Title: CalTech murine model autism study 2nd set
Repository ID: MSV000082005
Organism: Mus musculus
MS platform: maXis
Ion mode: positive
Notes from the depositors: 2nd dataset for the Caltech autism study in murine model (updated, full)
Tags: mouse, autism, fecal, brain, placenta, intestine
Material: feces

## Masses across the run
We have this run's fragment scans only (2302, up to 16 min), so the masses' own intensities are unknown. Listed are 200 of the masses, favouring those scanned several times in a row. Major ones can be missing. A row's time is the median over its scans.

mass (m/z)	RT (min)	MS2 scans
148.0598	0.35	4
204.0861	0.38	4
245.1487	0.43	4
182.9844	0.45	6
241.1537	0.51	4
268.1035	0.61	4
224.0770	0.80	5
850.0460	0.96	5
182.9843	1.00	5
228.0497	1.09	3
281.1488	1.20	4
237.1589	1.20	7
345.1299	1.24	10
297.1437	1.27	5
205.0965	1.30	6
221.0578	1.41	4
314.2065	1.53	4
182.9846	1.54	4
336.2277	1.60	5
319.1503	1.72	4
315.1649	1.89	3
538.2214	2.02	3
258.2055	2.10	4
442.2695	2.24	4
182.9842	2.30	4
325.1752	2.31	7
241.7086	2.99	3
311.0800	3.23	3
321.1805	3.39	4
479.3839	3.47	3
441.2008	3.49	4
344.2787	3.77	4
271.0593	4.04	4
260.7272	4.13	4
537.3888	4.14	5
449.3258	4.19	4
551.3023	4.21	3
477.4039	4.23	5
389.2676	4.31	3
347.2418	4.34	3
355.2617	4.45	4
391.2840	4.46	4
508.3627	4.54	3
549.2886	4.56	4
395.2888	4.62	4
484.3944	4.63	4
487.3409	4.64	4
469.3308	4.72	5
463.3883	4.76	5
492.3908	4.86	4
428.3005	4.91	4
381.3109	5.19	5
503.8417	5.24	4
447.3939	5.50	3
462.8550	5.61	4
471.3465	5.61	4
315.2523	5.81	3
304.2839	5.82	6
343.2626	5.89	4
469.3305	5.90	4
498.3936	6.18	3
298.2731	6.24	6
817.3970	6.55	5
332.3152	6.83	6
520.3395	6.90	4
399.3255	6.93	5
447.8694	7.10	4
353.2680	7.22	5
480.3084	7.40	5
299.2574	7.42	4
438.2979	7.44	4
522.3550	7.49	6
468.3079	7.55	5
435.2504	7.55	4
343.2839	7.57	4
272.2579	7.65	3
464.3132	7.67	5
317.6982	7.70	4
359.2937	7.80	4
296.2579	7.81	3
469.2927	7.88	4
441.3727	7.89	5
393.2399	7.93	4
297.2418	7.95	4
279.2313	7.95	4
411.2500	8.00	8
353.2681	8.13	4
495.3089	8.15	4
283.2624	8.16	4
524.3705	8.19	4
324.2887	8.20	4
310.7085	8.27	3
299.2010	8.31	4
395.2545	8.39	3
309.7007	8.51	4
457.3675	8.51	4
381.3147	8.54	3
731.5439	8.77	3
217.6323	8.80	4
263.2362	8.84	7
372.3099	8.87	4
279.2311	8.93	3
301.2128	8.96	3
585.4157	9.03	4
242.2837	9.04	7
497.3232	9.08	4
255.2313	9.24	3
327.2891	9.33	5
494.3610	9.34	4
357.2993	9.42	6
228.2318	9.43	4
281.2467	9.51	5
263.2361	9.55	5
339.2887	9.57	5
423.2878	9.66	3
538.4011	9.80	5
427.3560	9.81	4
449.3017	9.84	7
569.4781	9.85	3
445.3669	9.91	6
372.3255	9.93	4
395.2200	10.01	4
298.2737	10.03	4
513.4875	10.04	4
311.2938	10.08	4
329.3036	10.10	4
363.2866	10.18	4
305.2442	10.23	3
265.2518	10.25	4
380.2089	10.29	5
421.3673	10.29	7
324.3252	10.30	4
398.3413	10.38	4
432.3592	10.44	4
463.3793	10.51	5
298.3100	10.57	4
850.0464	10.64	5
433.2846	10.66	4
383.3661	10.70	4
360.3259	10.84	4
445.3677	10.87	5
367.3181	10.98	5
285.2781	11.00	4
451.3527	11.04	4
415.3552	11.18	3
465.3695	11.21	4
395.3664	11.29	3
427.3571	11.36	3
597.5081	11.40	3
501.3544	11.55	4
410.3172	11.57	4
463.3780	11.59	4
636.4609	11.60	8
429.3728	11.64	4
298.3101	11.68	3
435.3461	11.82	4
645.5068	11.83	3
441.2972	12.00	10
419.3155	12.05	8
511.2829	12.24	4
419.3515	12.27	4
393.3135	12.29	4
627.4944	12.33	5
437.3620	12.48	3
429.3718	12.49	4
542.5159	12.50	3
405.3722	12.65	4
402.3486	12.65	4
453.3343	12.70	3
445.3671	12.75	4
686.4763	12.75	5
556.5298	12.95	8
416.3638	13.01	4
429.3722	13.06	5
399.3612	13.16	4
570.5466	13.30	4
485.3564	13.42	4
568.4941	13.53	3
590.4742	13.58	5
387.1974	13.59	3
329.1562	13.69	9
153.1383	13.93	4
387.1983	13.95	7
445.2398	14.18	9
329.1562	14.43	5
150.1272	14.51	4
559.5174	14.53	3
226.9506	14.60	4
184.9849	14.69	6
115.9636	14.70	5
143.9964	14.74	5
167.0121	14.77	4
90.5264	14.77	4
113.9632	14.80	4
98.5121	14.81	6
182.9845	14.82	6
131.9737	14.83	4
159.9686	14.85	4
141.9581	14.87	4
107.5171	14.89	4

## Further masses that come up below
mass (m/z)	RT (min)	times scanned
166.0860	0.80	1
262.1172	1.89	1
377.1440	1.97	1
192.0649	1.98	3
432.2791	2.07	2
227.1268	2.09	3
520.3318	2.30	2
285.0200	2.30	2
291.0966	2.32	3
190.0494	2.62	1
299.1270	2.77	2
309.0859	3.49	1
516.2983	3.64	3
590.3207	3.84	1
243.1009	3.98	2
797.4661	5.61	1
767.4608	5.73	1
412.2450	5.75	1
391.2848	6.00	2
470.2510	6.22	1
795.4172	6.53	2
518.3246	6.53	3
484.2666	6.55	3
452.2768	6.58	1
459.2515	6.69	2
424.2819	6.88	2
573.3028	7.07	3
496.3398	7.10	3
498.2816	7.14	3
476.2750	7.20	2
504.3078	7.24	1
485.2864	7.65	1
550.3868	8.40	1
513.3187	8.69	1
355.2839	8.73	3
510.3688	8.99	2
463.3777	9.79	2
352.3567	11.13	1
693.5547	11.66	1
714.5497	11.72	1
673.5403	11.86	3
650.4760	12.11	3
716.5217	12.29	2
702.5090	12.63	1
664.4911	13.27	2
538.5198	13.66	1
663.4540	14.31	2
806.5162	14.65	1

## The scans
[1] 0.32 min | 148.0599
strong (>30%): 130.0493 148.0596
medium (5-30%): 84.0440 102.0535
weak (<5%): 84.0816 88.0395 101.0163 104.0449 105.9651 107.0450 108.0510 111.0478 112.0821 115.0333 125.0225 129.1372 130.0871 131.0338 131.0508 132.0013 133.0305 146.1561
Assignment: Best structure, with high confidence: glutamic acid, NC(CCC(=O)O)C(=O)O (C5H9NO4, [M+H]+). Likely class: Carboxylic acids and derivatives.
Chance of each structure for C5H9NO4 [M+H]+: glutamic acid, NC(CCC(=O)O)C(=O)O: 92%; other: 8%
Peak assignments: 84.0440 C4H6NO+; 102.0535 C4H8NO2+; 130.0493 C5H8NO3+; 148.0596 C5H10NO4+ precursor

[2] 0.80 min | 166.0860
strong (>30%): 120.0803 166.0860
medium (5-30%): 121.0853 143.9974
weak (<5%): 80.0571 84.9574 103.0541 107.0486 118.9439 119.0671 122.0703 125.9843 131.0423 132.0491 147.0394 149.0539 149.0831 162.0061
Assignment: Tentatively Phenylalanine, NC(Cc1ccccc1)C(=O)O (C9H11NO2, [M+H]+). A better scan would help confirm this.
Chance of each structure for C9H11NO2 [M+H]+: Phenylalanine, NC(Cc1ccccc1)C(=O)O: 69%; other: 31%
Peak assignments: 120.0803 C8H10N+; 166.0860 C9H12NO2+ precursor

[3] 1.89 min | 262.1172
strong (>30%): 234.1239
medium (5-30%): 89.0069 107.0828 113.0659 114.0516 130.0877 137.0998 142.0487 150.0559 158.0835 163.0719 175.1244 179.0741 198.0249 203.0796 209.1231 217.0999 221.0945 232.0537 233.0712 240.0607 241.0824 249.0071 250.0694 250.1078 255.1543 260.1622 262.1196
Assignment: Tentatively Imazapyr, CC(C)C1(C)NC(c2ncccc2C(=O)O)=NC1=O (C13H15N3O3, [M+H]+). A better scan would help confirm this.
Chance of each structure for C13H15N3O3 [M+H]+: Imazapyr, CC(C)C1(C)NC(c2ncccc2C(=O)O)=NC1=O: 55%; other: 45%
Peak assignments: 142.0487 C6H8NO3+; 203.0796 C11H11N2O2+; 234.1239 C12H16N3O2+; 262.1196 C13H16N3O3+ precursor

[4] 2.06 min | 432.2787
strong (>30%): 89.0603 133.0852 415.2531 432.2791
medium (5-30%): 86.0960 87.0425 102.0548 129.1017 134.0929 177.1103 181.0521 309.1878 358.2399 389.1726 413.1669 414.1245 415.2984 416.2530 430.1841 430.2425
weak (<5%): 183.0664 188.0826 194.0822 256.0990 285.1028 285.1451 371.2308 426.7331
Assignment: [M+NH4]+ of C18H38O10, probably Nonaethylene glycol, OCCOCCOCCOCCOCCOCCOCCOCCOCCO. Likely class: Organooxygen compounds.
Chance of each structure for C18H38O10 [M+NH4]+: Nonaethylene glycol, OCCOCCOCCOCCOCCOCCOCCOCCOCCO: 82%; other: 18%
Peak assignments: 87.0425 C4H7O2+; 89.0603 C4H9O2+; 133.0852 C6H13O3+; 177.1103 C8H17O4+; 415.2531 C18H39O10+; 432.2791 C18H42NO10+ precursor

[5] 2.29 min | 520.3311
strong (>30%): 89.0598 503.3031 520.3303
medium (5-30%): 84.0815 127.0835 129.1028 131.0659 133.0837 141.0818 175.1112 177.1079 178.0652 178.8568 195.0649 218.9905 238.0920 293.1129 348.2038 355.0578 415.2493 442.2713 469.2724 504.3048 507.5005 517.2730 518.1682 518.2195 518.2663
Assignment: [M+NH4]+ of C22H46O12, probably undecaethylene glycol, OCCOCCOCCOCCOCCOCCOCCOCCOCCOCCOCCO.

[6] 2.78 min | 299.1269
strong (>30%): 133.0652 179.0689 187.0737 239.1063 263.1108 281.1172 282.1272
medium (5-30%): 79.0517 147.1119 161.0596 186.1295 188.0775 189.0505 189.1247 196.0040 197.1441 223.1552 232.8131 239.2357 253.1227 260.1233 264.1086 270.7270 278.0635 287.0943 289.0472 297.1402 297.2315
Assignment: Tentatively Enterolactone, O=C1OCC(Cc2cccc(O)c2)C1Cc1cccc(O)c1 (C18H18O4, [M+H]+).

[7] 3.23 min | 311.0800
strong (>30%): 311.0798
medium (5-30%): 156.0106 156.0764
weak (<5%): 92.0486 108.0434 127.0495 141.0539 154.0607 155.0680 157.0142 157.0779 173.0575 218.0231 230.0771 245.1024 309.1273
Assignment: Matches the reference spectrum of Sulfadimethoxine. Formula C12H14N4O4S, ion [M+H]+, structure COc1cc(NS(=O)(=O)c2ccc(N)cc2)nc(OC)n1. The spectrum does not separate it from Sulfadoxine (COc1ncnc(NS(=O)(=O)c2ccc(N)cc2)c1OC). Class: Benzenoids / Benzene and substituted derivatives.
Peak assignments: 92.0486 C6H6N+; 108.0434 C6H6NO+; 127.0495 C5H7N2O2+; 154.0607 C6H8N3O2+; 156.0106 C6H6NO2S+; 156.0764 C6H10N3O2+; 218.0231 C6H8N3O4S+; 245.1024 C12H13N4O2+; 311.0798 C12H15N4O4S+ precursor

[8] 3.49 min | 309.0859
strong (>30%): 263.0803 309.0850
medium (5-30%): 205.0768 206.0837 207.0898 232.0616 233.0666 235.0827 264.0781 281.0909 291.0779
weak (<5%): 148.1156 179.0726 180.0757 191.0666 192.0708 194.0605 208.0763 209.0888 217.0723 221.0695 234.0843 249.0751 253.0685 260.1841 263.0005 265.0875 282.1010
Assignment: [M+H]+ of C17H12N2O4; a weak lead is Flazin, O=C(O)c1cc2c([nH]c3ccccc32)c(-c2ccc(CO)o2)n1 or something close to it. Likely class: Harmala alkaloids.
Chance of each structure for C17H12N2O4 [M+H]+: Flazin, O=C(O)c1cc2c([nH]c3ccccc32)c(-c2ccc(CO)o2)n1: 47%; other: 53%
Peak assignments: 205.0768 C14H9N2+; 206.0837 C14H10N2+•; 263.0803 C16H11N2O2+; 281.0909 C16H13N2O3+; 309.0850 C17H13N2O4+ precursor

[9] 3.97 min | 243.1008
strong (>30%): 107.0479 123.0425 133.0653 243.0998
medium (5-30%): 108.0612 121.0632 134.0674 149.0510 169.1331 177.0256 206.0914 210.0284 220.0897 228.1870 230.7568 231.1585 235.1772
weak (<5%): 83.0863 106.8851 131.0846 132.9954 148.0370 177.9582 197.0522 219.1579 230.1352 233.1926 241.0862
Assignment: [M+H]+ of C15H14O3, probably Equol, Oc1ccc(C2COc3cc(O)ccc3C2)cc1. Likely class: Isoflavonoids.
Chance of each structure for C15H14O3 [M+H]+: Equol, Oc1ccc(C2COc3cc(O)ccc3C2)cc1: 86%; other: 14%
Peak assignments: 107.0479 C7H7O+ hydroxybenzyl; 121.0632 C8H9O+; 123.0425 C7H7O2+; 133.0653 C9H9O+; 243.0998 C15H15O3+ precursor

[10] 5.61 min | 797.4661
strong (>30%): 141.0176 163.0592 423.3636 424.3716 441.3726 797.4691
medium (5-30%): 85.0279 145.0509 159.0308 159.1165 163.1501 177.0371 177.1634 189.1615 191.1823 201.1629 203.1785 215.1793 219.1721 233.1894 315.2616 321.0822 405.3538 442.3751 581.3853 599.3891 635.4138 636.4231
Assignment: [M+H]+ of C42H68O14; a weak lead is Soyasaponin III, CC1(C)CC(O)C2(C)CCC3(C)C(=CCC4C5(C)CCC(OC6OC(C(=O)O)C(O)C(O)C6OC6OC(CO)C(O)C(O)C6O)C(C)(CO)C5CCC43C)C2C1 or something close to it.
Chance of each structure for C42H68O14 [M+H]+: Soyasaponin III, CC1(C)CC(O)C2(C)CCC3(C)C(=CCC4C5(C)CCC(OC6OC(C(=O)O)C(O)C(O)C6OC6OC(CO)C(O)C(O)C6O)C(C)(CO)C5CCC43C)C2C1: 35%; CC1(C)CC2C3=CCC4C5(C)CCC(OC6OC(C(=O)O)C(O)C(O)C6OC6OC(CO)C(O)C(O)C6O)C(C)(CO)C5CCC4(C)C3(C)CCC2(C)CC1O: 12%; other: 53%
Peak assignments: 85.0279 C4H5O2+; 141.0176 C6H5O4+; 159.1165 C12H15+; 163.0592 C6H11O5+; 177.1634 C13H21+; 201.1629 C15H21+; 203.1785 C15H23+; 215.1793 C16H23+; 219.1721 C15H23O+; 233.1894 C16H25O+; 321.0822 C12H17O10+; 405.3538 C23H49O5+; 423.3636 C30H47O+; 424.3716 C30H48O+•; 441.3726 C30H49O2+; 581.3853 C29H57O11+; 599.3891 C36H55O7+; 635.4138 C36H59O9+; 636.4231 C36H60O9+•; 797.4691 C42H69O14+ precursor

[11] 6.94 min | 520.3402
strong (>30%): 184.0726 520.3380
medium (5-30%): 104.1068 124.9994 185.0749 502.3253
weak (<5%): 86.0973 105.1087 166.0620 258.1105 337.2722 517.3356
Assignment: LPC 18:2, C26H50NO7P, [M+H]+; lysophosphatidylcholine by its class-specific fragments. The chain is known only by its carbons and double bonds.
Peak assignments: 104.1068 C5H14NO+; 124.9994 C2H6O4P+; 184.0726 C5H15NO4P+; 502.3253 C26H49NO6P+; 520.3380 C26H51NO7P+ precursor

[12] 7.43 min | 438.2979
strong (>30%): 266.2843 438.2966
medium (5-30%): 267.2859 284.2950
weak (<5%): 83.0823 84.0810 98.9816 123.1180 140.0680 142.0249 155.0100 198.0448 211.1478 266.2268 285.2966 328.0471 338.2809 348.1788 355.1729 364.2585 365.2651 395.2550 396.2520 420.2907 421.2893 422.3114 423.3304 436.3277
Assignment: [M+H]+ of C21H44NO6P. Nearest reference: LPE O-16:1; the fit is partial. (ether lysophosphatidylethanolamine).
Peak assignments: 84.0810 C5H10N+; 142.0249 C2H9NO4P+; 155.0100 C3H8O5P+; 266.2843 C18H36N+; 284.2950 C18H38NO+; 364.2585 C18H39NO4P+; 438.2966 C21H45NO6P+ precursor

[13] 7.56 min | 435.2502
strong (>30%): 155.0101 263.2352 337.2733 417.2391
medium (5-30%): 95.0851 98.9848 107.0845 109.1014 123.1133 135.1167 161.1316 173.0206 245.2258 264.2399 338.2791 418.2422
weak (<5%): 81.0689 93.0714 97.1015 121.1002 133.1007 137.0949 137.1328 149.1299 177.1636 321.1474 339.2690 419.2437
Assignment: Tentatively the lipid LPA 18:2 (C21H39O7P, [M+H]+).
Peak assignments: 95.0851 C7H11+; 98.9848 H4O4P+; 107.0845 C8H11+; 109.1014 C8H13+; 121.1002 C9H13+; 135.1167 C10H15+; 137.1328 C10H17+; 155.0101 C3H8O5P+; 161.1316 C12H17+; 173.0206 C3H10O6P+; 245.2258 C18H29+; 263.2352 C18H31O+; 337.2733 C21H37O3+; 417.2391 C21H38O6P+

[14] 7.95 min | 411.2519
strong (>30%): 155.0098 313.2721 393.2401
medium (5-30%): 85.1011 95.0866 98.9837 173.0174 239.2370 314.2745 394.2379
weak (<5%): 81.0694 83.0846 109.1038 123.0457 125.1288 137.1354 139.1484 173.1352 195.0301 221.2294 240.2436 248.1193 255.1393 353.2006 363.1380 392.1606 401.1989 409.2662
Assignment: Likely the lipid LPA 16:0 (C19H39O7P, [M+H]+).
Peak assignments: 83.0846 C6H11+; 85.1011 C6H13+; 98.9837 H4O4P+; 155.0098 C3H8O5P+; 239.2370 C16H31O+; 313.2721 C19H37O3+; 393.2401 C19H38O6P+

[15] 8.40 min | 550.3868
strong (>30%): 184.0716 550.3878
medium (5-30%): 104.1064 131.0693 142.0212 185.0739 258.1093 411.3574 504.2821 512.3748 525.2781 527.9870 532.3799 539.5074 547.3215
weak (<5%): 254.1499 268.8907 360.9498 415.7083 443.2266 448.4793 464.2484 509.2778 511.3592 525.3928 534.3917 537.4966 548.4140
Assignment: Fragments are those of a lysophosphatidylcholine. Mass fits LPC 20:1, C28H56NO7P, as [M+H]+.
Peak assignments: 104.1064 C5H14NO+; 131.0693 C6H11O3+; 184.0716 C5H15NO4P+; 254.1499 C10H25NO4P+; 258.1093 C8H21NO6P+; 550.3878 C28H57NO7P+ precursor

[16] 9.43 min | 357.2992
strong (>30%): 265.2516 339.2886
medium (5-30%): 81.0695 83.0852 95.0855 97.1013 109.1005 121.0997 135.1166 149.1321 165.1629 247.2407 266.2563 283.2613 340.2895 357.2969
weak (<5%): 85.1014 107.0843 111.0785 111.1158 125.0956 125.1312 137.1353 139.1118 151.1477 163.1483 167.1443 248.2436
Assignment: MG 18:1, C21H40O4, [M+H]+ (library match). Double-bond position and branching are not determined. (monoacylglycerol).
Peak assignments: 81.0695 C6H9+; 83.0852 C6H11+; 85.1014 C6H13+; 95.0855 C7H11+; 97.1013 C7H13+; 107.0843 C8H11+; 109.1005 C8H13+; 111.1158 C8H15+; 121.0997 C9H13+; 125.0956 C8H13O+; 125.1312 C9H17+; 135.1166 C10H15+; 139.1118 C9H15O+; 149.1321 C11H17+; 151.1477 C11H19+; 163.1483 C12H19+; 165.1629 C12H21+; 247.2407 C18H31+; 265.2516 C18H33O+; 283.2613 C18H35O2+; 339.2886 C21H39O3+; 357.2969 C21H41O4+ precursor

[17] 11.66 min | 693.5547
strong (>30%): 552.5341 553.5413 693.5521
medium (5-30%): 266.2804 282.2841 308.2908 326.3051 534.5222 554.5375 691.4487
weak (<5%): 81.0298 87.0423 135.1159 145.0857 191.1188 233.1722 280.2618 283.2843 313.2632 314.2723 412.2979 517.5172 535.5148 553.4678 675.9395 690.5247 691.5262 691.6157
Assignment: Likely the lipid PE-Cer 35:0;O3 (C37H77N2O7P, [M+H]+).
Peak assignments: 326.3051 C20H40NO2+; 534.5222 C35H68NO2+; 552.5341 C35H70NO3+; 693.5521 C37H78N2O7P+ precursor

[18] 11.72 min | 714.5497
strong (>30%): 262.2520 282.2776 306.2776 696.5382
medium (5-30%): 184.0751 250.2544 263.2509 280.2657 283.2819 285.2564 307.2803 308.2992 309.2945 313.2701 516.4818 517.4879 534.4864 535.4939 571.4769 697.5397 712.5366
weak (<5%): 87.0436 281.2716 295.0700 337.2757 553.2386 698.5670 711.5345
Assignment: Likely the lipid HexCer 34:2;O3 (C40H75NO9, [M+H]+).
Peak assignments: 87.0436 C4H7O2+; 184.0751 C12H10NO+; 262.2520 C18H32N+; 282.2776 C18H36NO+; 285.2564 C21H33+; 306.2776 C20H36NO+; 313.2701 C19H37O3+; 534.4864 C34H64NO3+; 696.5382 C40H74NO8+

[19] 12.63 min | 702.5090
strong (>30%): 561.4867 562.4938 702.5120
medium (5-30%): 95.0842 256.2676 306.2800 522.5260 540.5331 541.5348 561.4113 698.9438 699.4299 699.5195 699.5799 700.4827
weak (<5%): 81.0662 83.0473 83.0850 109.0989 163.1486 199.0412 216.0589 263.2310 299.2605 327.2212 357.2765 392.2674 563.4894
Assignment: [M+H]+ of PE 33:2, C38H72NO8P (rule-based lipid annotation).
Peak assignments: 83.0850 C6H11+; 95.0842 C7H11+; 163.1486 C12H19+; 306.2800 C20H36NO+; 357.2765 C24H37O2+; 540.5331 C34H70NO3+; 561.4867 C36H65O4+; 562.4938 C32H69NO4P+; 702.5120 C38H73NO8P+ precursor

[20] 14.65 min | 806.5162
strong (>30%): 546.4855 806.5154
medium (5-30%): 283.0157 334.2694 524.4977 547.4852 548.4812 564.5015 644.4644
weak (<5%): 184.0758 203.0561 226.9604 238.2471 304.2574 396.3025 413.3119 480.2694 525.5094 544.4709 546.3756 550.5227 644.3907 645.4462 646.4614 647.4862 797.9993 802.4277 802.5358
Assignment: Lipid PI-Cer 33:0;O3 (C39H78NO12P, [M+Na]+); chains and positions are not fixed. This ion alone may not settle the call.
Peak assignments: 184.0758 C12H10NO+; 334.2694 C19H37NNaO2+; 524.4977 C33H66NO3+; 544.4709 C33H63NNaO3+; 546.3756 C25H57NO9P+; 806.5154 C39H78NNaO12P+ precursor

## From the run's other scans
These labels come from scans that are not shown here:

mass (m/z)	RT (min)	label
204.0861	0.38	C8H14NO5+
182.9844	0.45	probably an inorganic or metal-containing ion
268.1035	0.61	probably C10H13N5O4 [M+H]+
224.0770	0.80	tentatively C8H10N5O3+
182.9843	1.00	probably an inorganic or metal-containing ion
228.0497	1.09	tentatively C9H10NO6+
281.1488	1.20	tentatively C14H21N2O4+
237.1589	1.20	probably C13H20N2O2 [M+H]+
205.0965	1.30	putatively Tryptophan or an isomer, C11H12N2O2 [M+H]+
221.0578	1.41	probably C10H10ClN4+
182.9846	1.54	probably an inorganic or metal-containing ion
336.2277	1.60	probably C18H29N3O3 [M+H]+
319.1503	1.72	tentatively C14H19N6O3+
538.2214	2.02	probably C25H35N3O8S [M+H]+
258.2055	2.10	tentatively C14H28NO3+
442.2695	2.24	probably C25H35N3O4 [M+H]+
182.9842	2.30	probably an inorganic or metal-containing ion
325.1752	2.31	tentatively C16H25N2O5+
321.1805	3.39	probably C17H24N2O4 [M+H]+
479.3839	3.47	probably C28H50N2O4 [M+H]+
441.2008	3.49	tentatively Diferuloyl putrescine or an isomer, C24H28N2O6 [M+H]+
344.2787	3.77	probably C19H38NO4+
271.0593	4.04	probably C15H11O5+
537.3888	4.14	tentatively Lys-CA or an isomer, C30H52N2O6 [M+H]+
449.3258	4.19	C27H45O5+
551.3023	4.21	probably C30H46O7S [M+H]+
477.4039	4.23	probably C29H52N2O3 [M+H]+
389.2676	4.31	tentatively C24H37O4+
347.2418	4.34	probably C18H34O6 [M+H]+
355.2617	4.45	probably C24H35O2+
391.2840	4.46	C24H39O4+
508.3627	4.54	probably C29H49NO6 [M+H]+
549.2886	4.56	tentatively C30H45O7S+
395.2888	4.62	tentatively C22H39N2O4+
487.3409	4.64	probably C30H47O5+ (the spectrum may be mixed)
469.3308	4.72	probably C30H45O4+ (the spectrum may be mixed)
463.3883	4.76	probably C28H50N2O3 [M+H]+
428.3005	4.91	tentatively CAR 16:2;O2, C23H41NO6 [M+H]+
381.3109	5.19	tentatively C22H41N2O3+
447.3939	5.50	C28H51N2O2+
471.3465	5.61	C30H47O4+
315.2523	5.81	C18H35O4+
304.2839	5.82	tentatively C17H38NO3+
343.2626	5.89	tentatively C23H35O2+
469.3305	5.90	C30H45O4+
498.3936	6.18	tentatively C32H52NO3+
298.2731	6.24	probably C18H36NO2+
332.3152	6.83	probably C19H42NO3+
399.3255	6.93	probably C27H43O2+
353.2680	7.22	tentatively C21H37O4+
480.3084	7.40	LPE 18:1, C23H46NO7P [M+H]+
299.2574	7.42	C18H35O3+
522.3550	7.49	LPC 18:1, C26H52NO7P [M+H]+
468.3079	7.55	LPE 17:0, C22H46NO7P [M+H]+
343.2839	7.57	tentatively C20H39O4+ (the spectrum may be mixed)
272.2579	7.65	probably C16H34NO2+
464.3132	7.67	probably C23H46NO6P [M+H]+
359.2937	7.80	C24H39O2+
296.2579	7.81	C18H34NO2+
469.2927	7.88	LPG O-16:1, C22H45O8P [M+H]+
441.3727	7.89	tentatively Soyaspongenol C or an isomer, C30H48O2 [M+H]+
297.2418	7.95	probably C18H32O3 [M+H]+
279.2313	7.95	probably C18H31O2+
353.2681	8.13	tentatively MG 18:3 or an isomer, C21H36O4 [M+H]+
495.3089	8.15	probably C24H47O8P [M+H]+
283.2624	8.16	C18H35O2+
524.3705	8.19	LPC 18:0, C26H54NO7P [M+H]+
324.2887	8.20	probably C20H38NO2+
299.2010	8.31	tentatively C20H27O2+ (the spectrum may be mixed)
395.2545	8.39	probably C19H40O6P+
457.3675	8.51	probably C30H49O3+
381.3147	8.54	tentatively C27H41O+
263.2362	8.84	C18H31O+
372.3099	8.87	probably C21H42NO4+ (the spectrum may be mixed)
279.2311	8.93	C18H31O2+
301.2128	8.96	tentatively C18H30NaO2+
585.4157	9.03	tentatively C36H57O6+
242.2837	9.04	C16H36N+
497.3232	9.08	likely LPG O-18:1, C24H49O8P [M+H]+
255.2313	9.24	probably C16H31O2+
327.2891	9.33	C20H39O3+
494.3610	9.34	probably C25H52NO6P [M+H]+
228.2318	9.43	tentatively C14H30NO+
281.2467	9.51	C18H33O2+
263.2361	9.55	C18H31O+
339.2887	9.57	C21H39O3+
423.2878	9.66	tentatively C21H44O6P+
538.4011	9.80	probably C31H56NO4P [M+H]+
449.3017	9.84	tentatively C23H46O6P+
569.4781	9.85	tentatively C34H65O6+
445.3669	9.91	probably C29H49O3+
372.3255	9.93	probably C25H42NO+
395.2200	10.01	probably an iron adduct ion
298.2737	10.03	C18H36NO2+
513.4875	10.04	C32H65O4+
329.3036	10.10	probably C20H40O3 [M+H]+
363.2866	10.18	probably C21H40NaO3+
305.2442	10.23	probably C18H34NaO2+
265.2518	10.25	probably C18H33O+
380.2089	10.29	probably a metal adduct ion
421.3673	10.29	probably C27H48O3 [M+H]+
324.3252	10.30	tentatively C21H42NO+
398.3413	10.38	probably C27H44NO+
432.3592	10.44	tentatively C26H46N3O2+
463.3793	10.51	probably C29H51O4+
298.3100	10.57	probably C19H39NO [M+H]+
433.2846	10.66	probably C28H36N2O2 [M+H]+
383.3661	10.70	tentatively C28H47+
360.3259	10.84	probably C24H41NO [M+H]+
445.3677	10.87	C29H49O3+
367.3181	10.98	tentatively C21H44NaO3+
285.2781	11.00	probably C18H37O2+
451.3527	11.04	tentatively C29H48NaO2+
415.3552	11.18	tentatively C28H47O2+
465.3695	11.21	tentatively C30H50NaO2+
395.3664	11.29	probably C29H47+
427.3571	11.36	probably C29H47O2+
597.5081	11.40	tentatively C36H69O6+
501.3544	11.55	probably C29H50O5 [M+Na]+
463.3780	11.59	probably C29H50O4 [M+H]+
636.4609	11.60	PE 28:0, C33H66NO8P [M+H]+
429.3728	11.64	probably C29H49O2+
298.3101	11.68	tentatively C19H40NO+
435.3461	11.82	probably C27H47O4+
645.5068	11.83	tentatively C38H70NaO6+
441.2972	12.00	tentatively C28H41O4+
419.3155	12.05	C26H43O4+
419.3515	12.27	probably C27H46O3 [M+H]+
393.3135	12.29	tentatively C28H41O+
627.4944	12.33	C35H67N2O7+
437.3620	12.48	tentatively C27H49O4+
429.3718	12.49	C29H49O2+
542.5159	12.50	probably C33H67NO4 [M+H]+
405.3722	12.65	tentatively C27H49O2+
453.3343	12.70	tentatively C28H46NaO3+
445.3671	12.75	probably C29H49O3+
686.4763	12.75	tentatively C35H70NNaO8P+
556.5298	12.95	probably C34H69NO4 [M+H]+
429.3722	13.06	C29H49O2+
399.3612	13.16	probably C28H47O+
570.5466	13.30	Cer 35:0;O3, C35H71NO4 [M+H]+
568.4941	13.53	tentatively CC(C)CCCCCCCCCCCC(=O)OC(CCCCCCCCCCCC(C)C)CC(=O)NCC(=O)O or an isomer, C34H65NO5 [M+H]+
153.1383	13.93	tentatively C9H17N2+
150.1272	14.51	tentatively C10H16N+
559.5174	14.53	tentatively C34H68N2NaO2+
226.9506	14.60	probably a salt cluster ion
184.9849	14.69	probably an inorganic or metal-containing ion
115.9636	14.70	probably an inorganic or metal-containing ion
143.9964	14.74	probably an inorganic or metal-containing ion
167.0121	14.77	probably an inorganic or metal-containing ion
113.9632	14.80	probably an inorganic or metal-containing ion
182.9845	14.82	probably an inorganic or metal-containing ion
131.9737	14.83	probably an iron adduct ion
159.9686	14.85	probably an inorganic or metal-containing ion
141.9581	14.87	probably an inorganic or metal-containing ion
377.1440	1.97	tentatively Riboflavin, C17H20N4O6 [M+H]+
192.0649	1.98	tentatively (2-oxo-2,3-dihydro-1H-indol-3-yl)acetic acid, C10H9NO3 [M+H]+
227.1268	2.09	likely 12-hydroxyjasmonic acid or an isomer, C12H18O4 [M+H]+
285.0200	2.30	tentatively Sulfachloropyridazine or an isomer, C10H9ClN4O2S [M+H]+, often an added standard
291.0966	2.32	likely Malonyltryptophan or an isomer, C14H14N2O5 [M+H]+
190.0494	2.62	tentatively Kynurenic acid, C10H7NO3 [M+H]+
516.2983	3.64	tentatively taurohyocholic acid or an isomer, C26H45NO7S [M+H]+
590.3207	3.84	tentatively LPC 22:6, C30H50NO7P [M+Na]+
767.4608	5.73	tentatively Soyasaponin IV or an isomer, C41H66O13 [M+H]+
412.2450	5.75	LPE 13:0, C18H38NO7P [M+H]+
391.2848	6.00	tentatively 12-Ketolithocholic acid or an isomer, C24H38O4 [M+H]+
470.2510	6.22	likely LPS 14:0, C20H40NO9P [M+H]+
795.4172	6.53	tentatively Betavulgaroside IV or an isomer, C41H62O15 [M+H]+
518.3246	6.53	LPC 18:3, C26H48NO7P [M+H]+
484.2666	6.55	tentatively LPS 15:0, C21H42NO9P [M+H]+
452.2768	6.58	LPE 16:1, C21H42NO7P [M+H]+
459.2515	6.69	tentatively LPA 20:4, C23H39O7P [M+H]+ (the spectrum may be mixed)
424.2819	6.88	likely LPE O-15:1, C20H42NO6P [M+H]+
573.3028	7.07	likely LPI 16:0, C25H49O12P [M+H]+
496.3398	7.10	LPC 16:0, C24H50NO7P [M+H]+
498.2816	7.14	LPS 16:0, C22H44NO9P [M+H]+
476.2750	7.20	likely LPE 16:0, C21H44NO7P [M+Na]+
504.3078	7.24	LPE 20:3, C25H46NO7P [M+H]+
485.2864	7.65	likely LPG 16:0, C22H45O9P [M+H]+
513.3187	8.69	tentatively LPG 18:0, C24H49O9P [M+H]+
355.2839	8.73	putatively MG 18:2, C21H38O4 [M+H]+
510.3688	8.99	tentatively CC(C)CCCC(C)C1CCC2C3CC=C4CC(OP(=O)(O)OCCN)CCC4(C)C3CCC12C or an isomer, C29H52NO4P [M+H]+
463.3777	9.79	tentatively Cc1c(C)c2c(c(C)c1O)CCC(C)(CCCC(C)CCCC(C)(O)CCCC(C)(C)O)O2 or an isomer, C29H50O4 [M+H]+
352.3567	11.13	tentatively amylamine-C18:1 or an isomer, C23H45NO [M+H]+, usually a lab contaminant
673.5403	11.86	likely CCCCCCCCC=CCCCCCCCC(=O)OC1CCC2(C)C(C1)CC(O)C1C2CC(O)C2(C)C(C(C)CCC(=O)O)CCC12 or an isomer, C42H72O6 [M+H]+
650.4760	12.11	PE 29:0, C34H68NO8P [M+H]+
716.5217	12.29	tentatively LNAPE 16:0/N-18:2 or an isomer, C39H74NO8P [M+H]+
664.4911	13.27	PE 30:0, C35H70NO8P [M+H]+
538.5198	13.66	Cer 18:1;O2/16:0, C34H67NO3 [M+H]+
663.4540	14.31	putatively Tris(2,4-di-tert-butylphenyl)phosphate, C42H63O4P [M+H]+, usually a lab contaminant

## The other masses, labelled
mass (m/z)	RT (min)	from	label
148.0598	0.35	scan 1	glutamic acid, C5H9NO4 [M+H]+
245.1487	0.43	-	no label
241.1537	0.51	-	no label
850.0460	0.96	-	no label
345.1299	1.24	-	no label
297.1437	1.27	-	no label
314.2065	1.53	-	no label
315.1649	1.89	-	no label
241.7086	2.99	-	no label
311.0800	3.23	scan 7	putatively Sulfadimethoxine or an isomer, C12H14N4O4S [M+H]+, often an added standard
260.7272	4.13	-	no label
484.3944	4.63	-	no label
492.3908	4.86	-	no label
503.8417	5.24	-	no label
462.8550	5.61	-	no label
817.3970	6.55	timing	probably [M+Na]+ of the molecule that gives 795.4172 (tentatively Betavulgaroside IV or an isomer)
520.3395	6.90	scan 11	LPC 18:2, C26H50NO7P [M+H]+
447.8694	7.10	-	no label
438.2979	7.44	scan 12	tentatively LPE O-16:1 or an isomer, C21H44NO6P [M+H]+
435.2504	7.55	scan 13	tentatively LPA 18:2, C21H39O7P [M+H]+
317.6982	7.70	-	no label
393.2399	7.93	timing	probably [M+H-H2O]+ of the molecule that gives 411.2500 (likely LPA 16:0)
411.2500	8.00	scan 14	likely LPA 16:0, C19H39O7P [M+H]+
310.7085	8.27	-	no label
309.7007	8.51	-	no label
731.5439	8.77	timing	probably [2M+Na]+ of the molecule that gives 355.2839 (putatively MG 18:2)
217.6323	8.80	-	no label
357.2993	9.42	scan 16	putatively MG 18:1, C21H40O4 [M+H]+
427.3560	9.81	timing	probably [M+H-2H2O]+ of the molecule that gives 463.3777 (C29H50O4)
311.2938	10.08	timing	probably [M+H-H2O]+ of the molecule that gives 329.3036 (C20H40O3)
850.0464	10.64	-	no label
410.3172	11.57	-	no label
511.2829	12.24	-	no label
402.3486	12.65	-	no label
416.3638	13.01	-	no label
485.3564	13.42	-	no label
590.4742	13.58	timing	probably [M+Na]+ of the molecule that gives 568.4941 (C34H65NO5)
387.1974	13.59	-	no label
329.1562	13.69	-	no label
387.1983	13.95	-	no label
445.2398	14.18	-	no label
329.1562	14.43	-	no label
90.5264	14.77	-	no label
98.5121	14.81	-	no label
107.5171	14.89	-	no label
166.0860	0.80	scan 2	tentatively Phenylalanine, C9H11NO2 [M+H]+
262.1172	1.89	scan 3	tentatively Imazapyr, C13H15N3O3 [M+H]+
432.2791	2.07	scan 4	likely Nonaethylene glycol, C18H38O10 [M+NH4]+, usually a lab contaminant
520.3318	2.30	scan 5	likely undecaethylene glycol, C22H46O12 [M+NH4]+, usually a lab contaminant
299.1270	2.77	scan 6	tentatively Enterolactone, C18H18O4 [M+H]+
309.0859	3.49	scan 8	tentatively Flazin or an isomer, C17H12N2O4 [M+H]+
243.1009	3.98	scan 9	likely Equol, C15H14O3 [M+H]+
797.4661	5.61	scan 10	tentatively Soyasaponin III or an isomer, C42H68O14 [M+H]+
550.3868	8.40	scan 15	LPC 20:1, C28H56NO7P [M+H]+
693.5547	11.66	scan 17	likely PE-Cer 35:0;O3, C37H77N2O7P [M+H]+
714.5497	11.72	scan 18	likely HexCer 34:2;O3, C40H75NO9 [M+H]+
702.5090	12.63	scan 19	PE 33:2, C38H72NO8P [M+H]+
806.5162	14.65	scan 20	likely PI-Cer 33:0;O3, C39H78NO12P [M+Na]+

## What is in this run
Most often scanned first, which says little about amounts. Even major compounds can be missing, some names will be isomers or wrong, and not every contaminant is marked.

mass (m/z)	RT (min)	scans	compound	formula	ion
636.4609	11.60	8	PE 28:0	C33H66NO8P	[M+H]+
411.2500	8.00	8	likely LPA 16:0	C19H39O7P	[M+H]+
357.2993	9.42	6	putatively MG 18:1	C21H40O4	[M+H]+
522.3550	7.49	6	LPC 18:1	C26H52NO7P	[M+H]+
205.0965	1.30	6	putatively Tryptophan or an isomer	C11H12N2O2	[M+H]+
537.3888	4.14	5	tentatively Lys-CA or an isomer	C30H52N2O6	[M+H]+
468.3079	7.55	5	LPE 17:0	C22H46NO7P	[M+H]+
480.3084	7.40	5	LPE 18:1	C23H46NO7P	[M+H]+
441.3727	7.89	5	tentatively Soyaspongenol C or an isomer	C30H48O2	[M+H]+
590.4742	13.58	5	tentatively CC(C)CCCCCCCCCCCC(=O)OC(CCCCCCCCCCCC(C)C)CC(=O)NCC(=O)O or an isomer	C34H65NO5	probably [M+Na]+
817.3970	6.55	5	tentatively Betavulgaroside IV or an isomer	C41H62O15	probably [M+Na]+
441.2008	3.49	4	tentatively Diferuloyl putrescine or an isomer	C24H28N2O6	[M+H]+
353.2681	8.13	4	tentatively MG 18:3 or an isomer	C21H36O4	[M+H]+
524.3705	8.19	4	LPC 18:0	C26H54NO7P	[M+H]+
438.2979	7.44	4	tentatively LPE O-16:1 or an isomer	C21H44NO6P	[M+H]+
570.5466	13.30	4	Cer 35:0;O3	C35H71NO4	[M+H]+
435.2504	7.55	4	tentatively LPA 18:2	C21H39O7P	[M+H]+
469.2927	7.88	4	LPG O-16:1	C22H45O8P	[M+H]+
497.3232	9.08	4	likely LPG O-18:1	C24H49O8P	[M+H]+
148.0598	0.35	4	glutamic acid	C5H9NO4	[M+H]+
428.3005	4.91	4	tentatively CAR 16:2;O2	C23H41NO6	[M+H]+
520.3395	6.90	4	LPC 18:2	C26H50NO7P	[M+H]+
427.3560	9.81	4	tentatively Cc1c(C)c2c(c(C)c1O)CCC(C)(CCCC(C)CCCC(C)(O)CCCC(C)(C)O)O2 or an isomer	C29H50O4	probably [M+H-2H2O]+
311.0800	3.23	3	putatively Sulfadimethoxine or an isomer, often an added standard	C12H14N4O4S	[M+H]+
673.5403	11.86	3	likely CCCCCCCCC=CCCCCCCCC(=O)OC1CCC2(C)C(C1)CC(O)C1C2CC(O)C2(C)C(C(C)CCC(=O)O)CCC12 or an isomer	C42H72O6	[M+H]+
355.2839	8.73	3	putatively MG 18:2	C21H38O4	[M+H]+
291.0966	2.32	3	likely Malonyltryptophan or an isomer	C14H14N2O5	[M+H]+
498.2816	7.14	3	LPS 16:0	C22H44NO9P	[M+H]+
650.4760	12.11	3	PE 29:0	C34H68NO8P	[M+H]+
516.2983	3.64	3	tentatively taurohyocholic acid or an isomer	C26H45NO7S	[M+H]+
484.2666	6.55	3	tentatively LPS 15:0	C21H42NO9P	[M+H]+
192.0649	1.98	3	tentatively (2-oxo-2,3-dihydro-1H-indol-3-yl)acetic acid	C10H9NO3	[M+H]+
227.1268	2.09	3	likely 12-hydroxyjasmonic acid or an isomer	C12H18O4	[M+H]+
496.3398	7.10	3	LPC 16:0	C24H50NO7P	[M+H]+
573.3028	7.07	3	likely LPI 16:0	C25H49O12P	[M+H]+
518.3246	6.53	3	LPC 18:3	C26H48NO7P	[M+H]+
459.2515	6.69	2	tentatively LPA 20:4 (the spectrum may be mixed)	C23H39O7P	[M+H]+
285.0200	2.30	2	tentatively Sulfachloropyridazine or an isomer, often an added standard	C10H9ClN4O2S	[M+H]+
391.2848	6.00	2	tentatively 12-Ketolithocholic acid or an isomer	C24H38O4	[M+H]+
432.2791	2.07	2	likely Nonaethylene glycol, usually a lab contaminant	C18H38O10	[M+NH4]+
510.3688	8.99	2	tentatively CC(C)CCCC(C)C1CCC2C3CC=C4CC(OP(=O)(O)OCCN)CCC4(C)C3CCC12C or an isomer	C29H52NO4P	[M+H]+
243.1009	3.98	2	likely Equol	C15H14O3	[M+H]+
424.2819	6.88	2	likely LPE O-15:1	C20H42NO6P	[M+H]+
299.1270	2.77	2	tentatively Enterolactone	C18H18O4	[M+H]+
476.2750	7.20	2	likely LPE 16:0	C21H44NO7P	[M+Na]+
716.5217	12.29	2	tentatively LNAPE 16:0/N-18:2 or an isomer	C39H74NO8P	[M+H]+
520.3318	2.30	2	likely undecaethylene glycol, usually a lab contaminant	C22H46O12	[M+NH4]+
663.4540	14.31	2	putatively Tris(2,4-di-tert-butylphenyl)phosphate, usually a lab contaminant	C42H63O4P	[M+H]+
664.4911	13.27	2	PE 30:0	C35H70NO8P	[M+H]+
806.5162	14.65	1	likely PI-Cer 33:0;O3	C39H78NO12P	[M+Na]+
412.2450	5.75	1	LPE 13:0	C18H38NO7P	[M+H]+
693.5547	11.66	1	likely PE-Cer 35:0;O3	C37H77N2O7P	[M+H]+
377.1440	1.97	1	tentatively Riboflavin	C17H20N4O6	[M+H]+
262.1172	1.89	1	tentatively Imazapyr	C13H15N3O3	[M+H]+
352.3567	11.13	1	tentatively amylamine-C18:1 or an isomer, usually a lab contaminant	C23H45NO	[M+H]+
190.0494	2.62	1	tentatively Kynurenic acid	C10H7NO3	[M+H]+
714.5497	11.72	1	likely HexCer 34:2;O3	C40H75NO9	[M+H]+
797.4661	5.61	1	tentatively Soyasaponin III or an isomer	C42H68O14	[M+H]+
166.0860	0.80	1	tentatively Phenylalanine	C9H11NO2	[M+H]+
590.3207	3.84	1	tentatively LPC 22:6	C30H50NO7P	[M+Na]+
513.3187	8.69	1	tentatively LPG 18:0	C24H49O9P	[M+H]+
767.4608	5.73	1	tentatively Soyasaponin IV or an isomer	C41H66O13	[M+H]+
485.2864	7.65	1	likely LPG 16:0	C22H45O9P	[M+H]+
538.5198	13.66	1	Cer 18:1;O2/16:0	C34H67NO3	[M+H]+
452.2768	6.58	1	LPE 16:1	C21H42NO7P	[M+H]+
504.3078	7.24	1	LPE 20:3	C25H46NO7P	[M+H]+
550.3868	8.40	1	LPC 20:1	C28H56NO7P	[M+H]+
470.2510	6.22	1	likely LPS 14:0	C20H40NO9P	[M+H]+
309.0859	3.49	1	tentatively Flazin or an isomer	C17H12N2O4	[M+H]+
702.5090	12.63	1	PE 33:2	C38H72NO8P	[M+H]+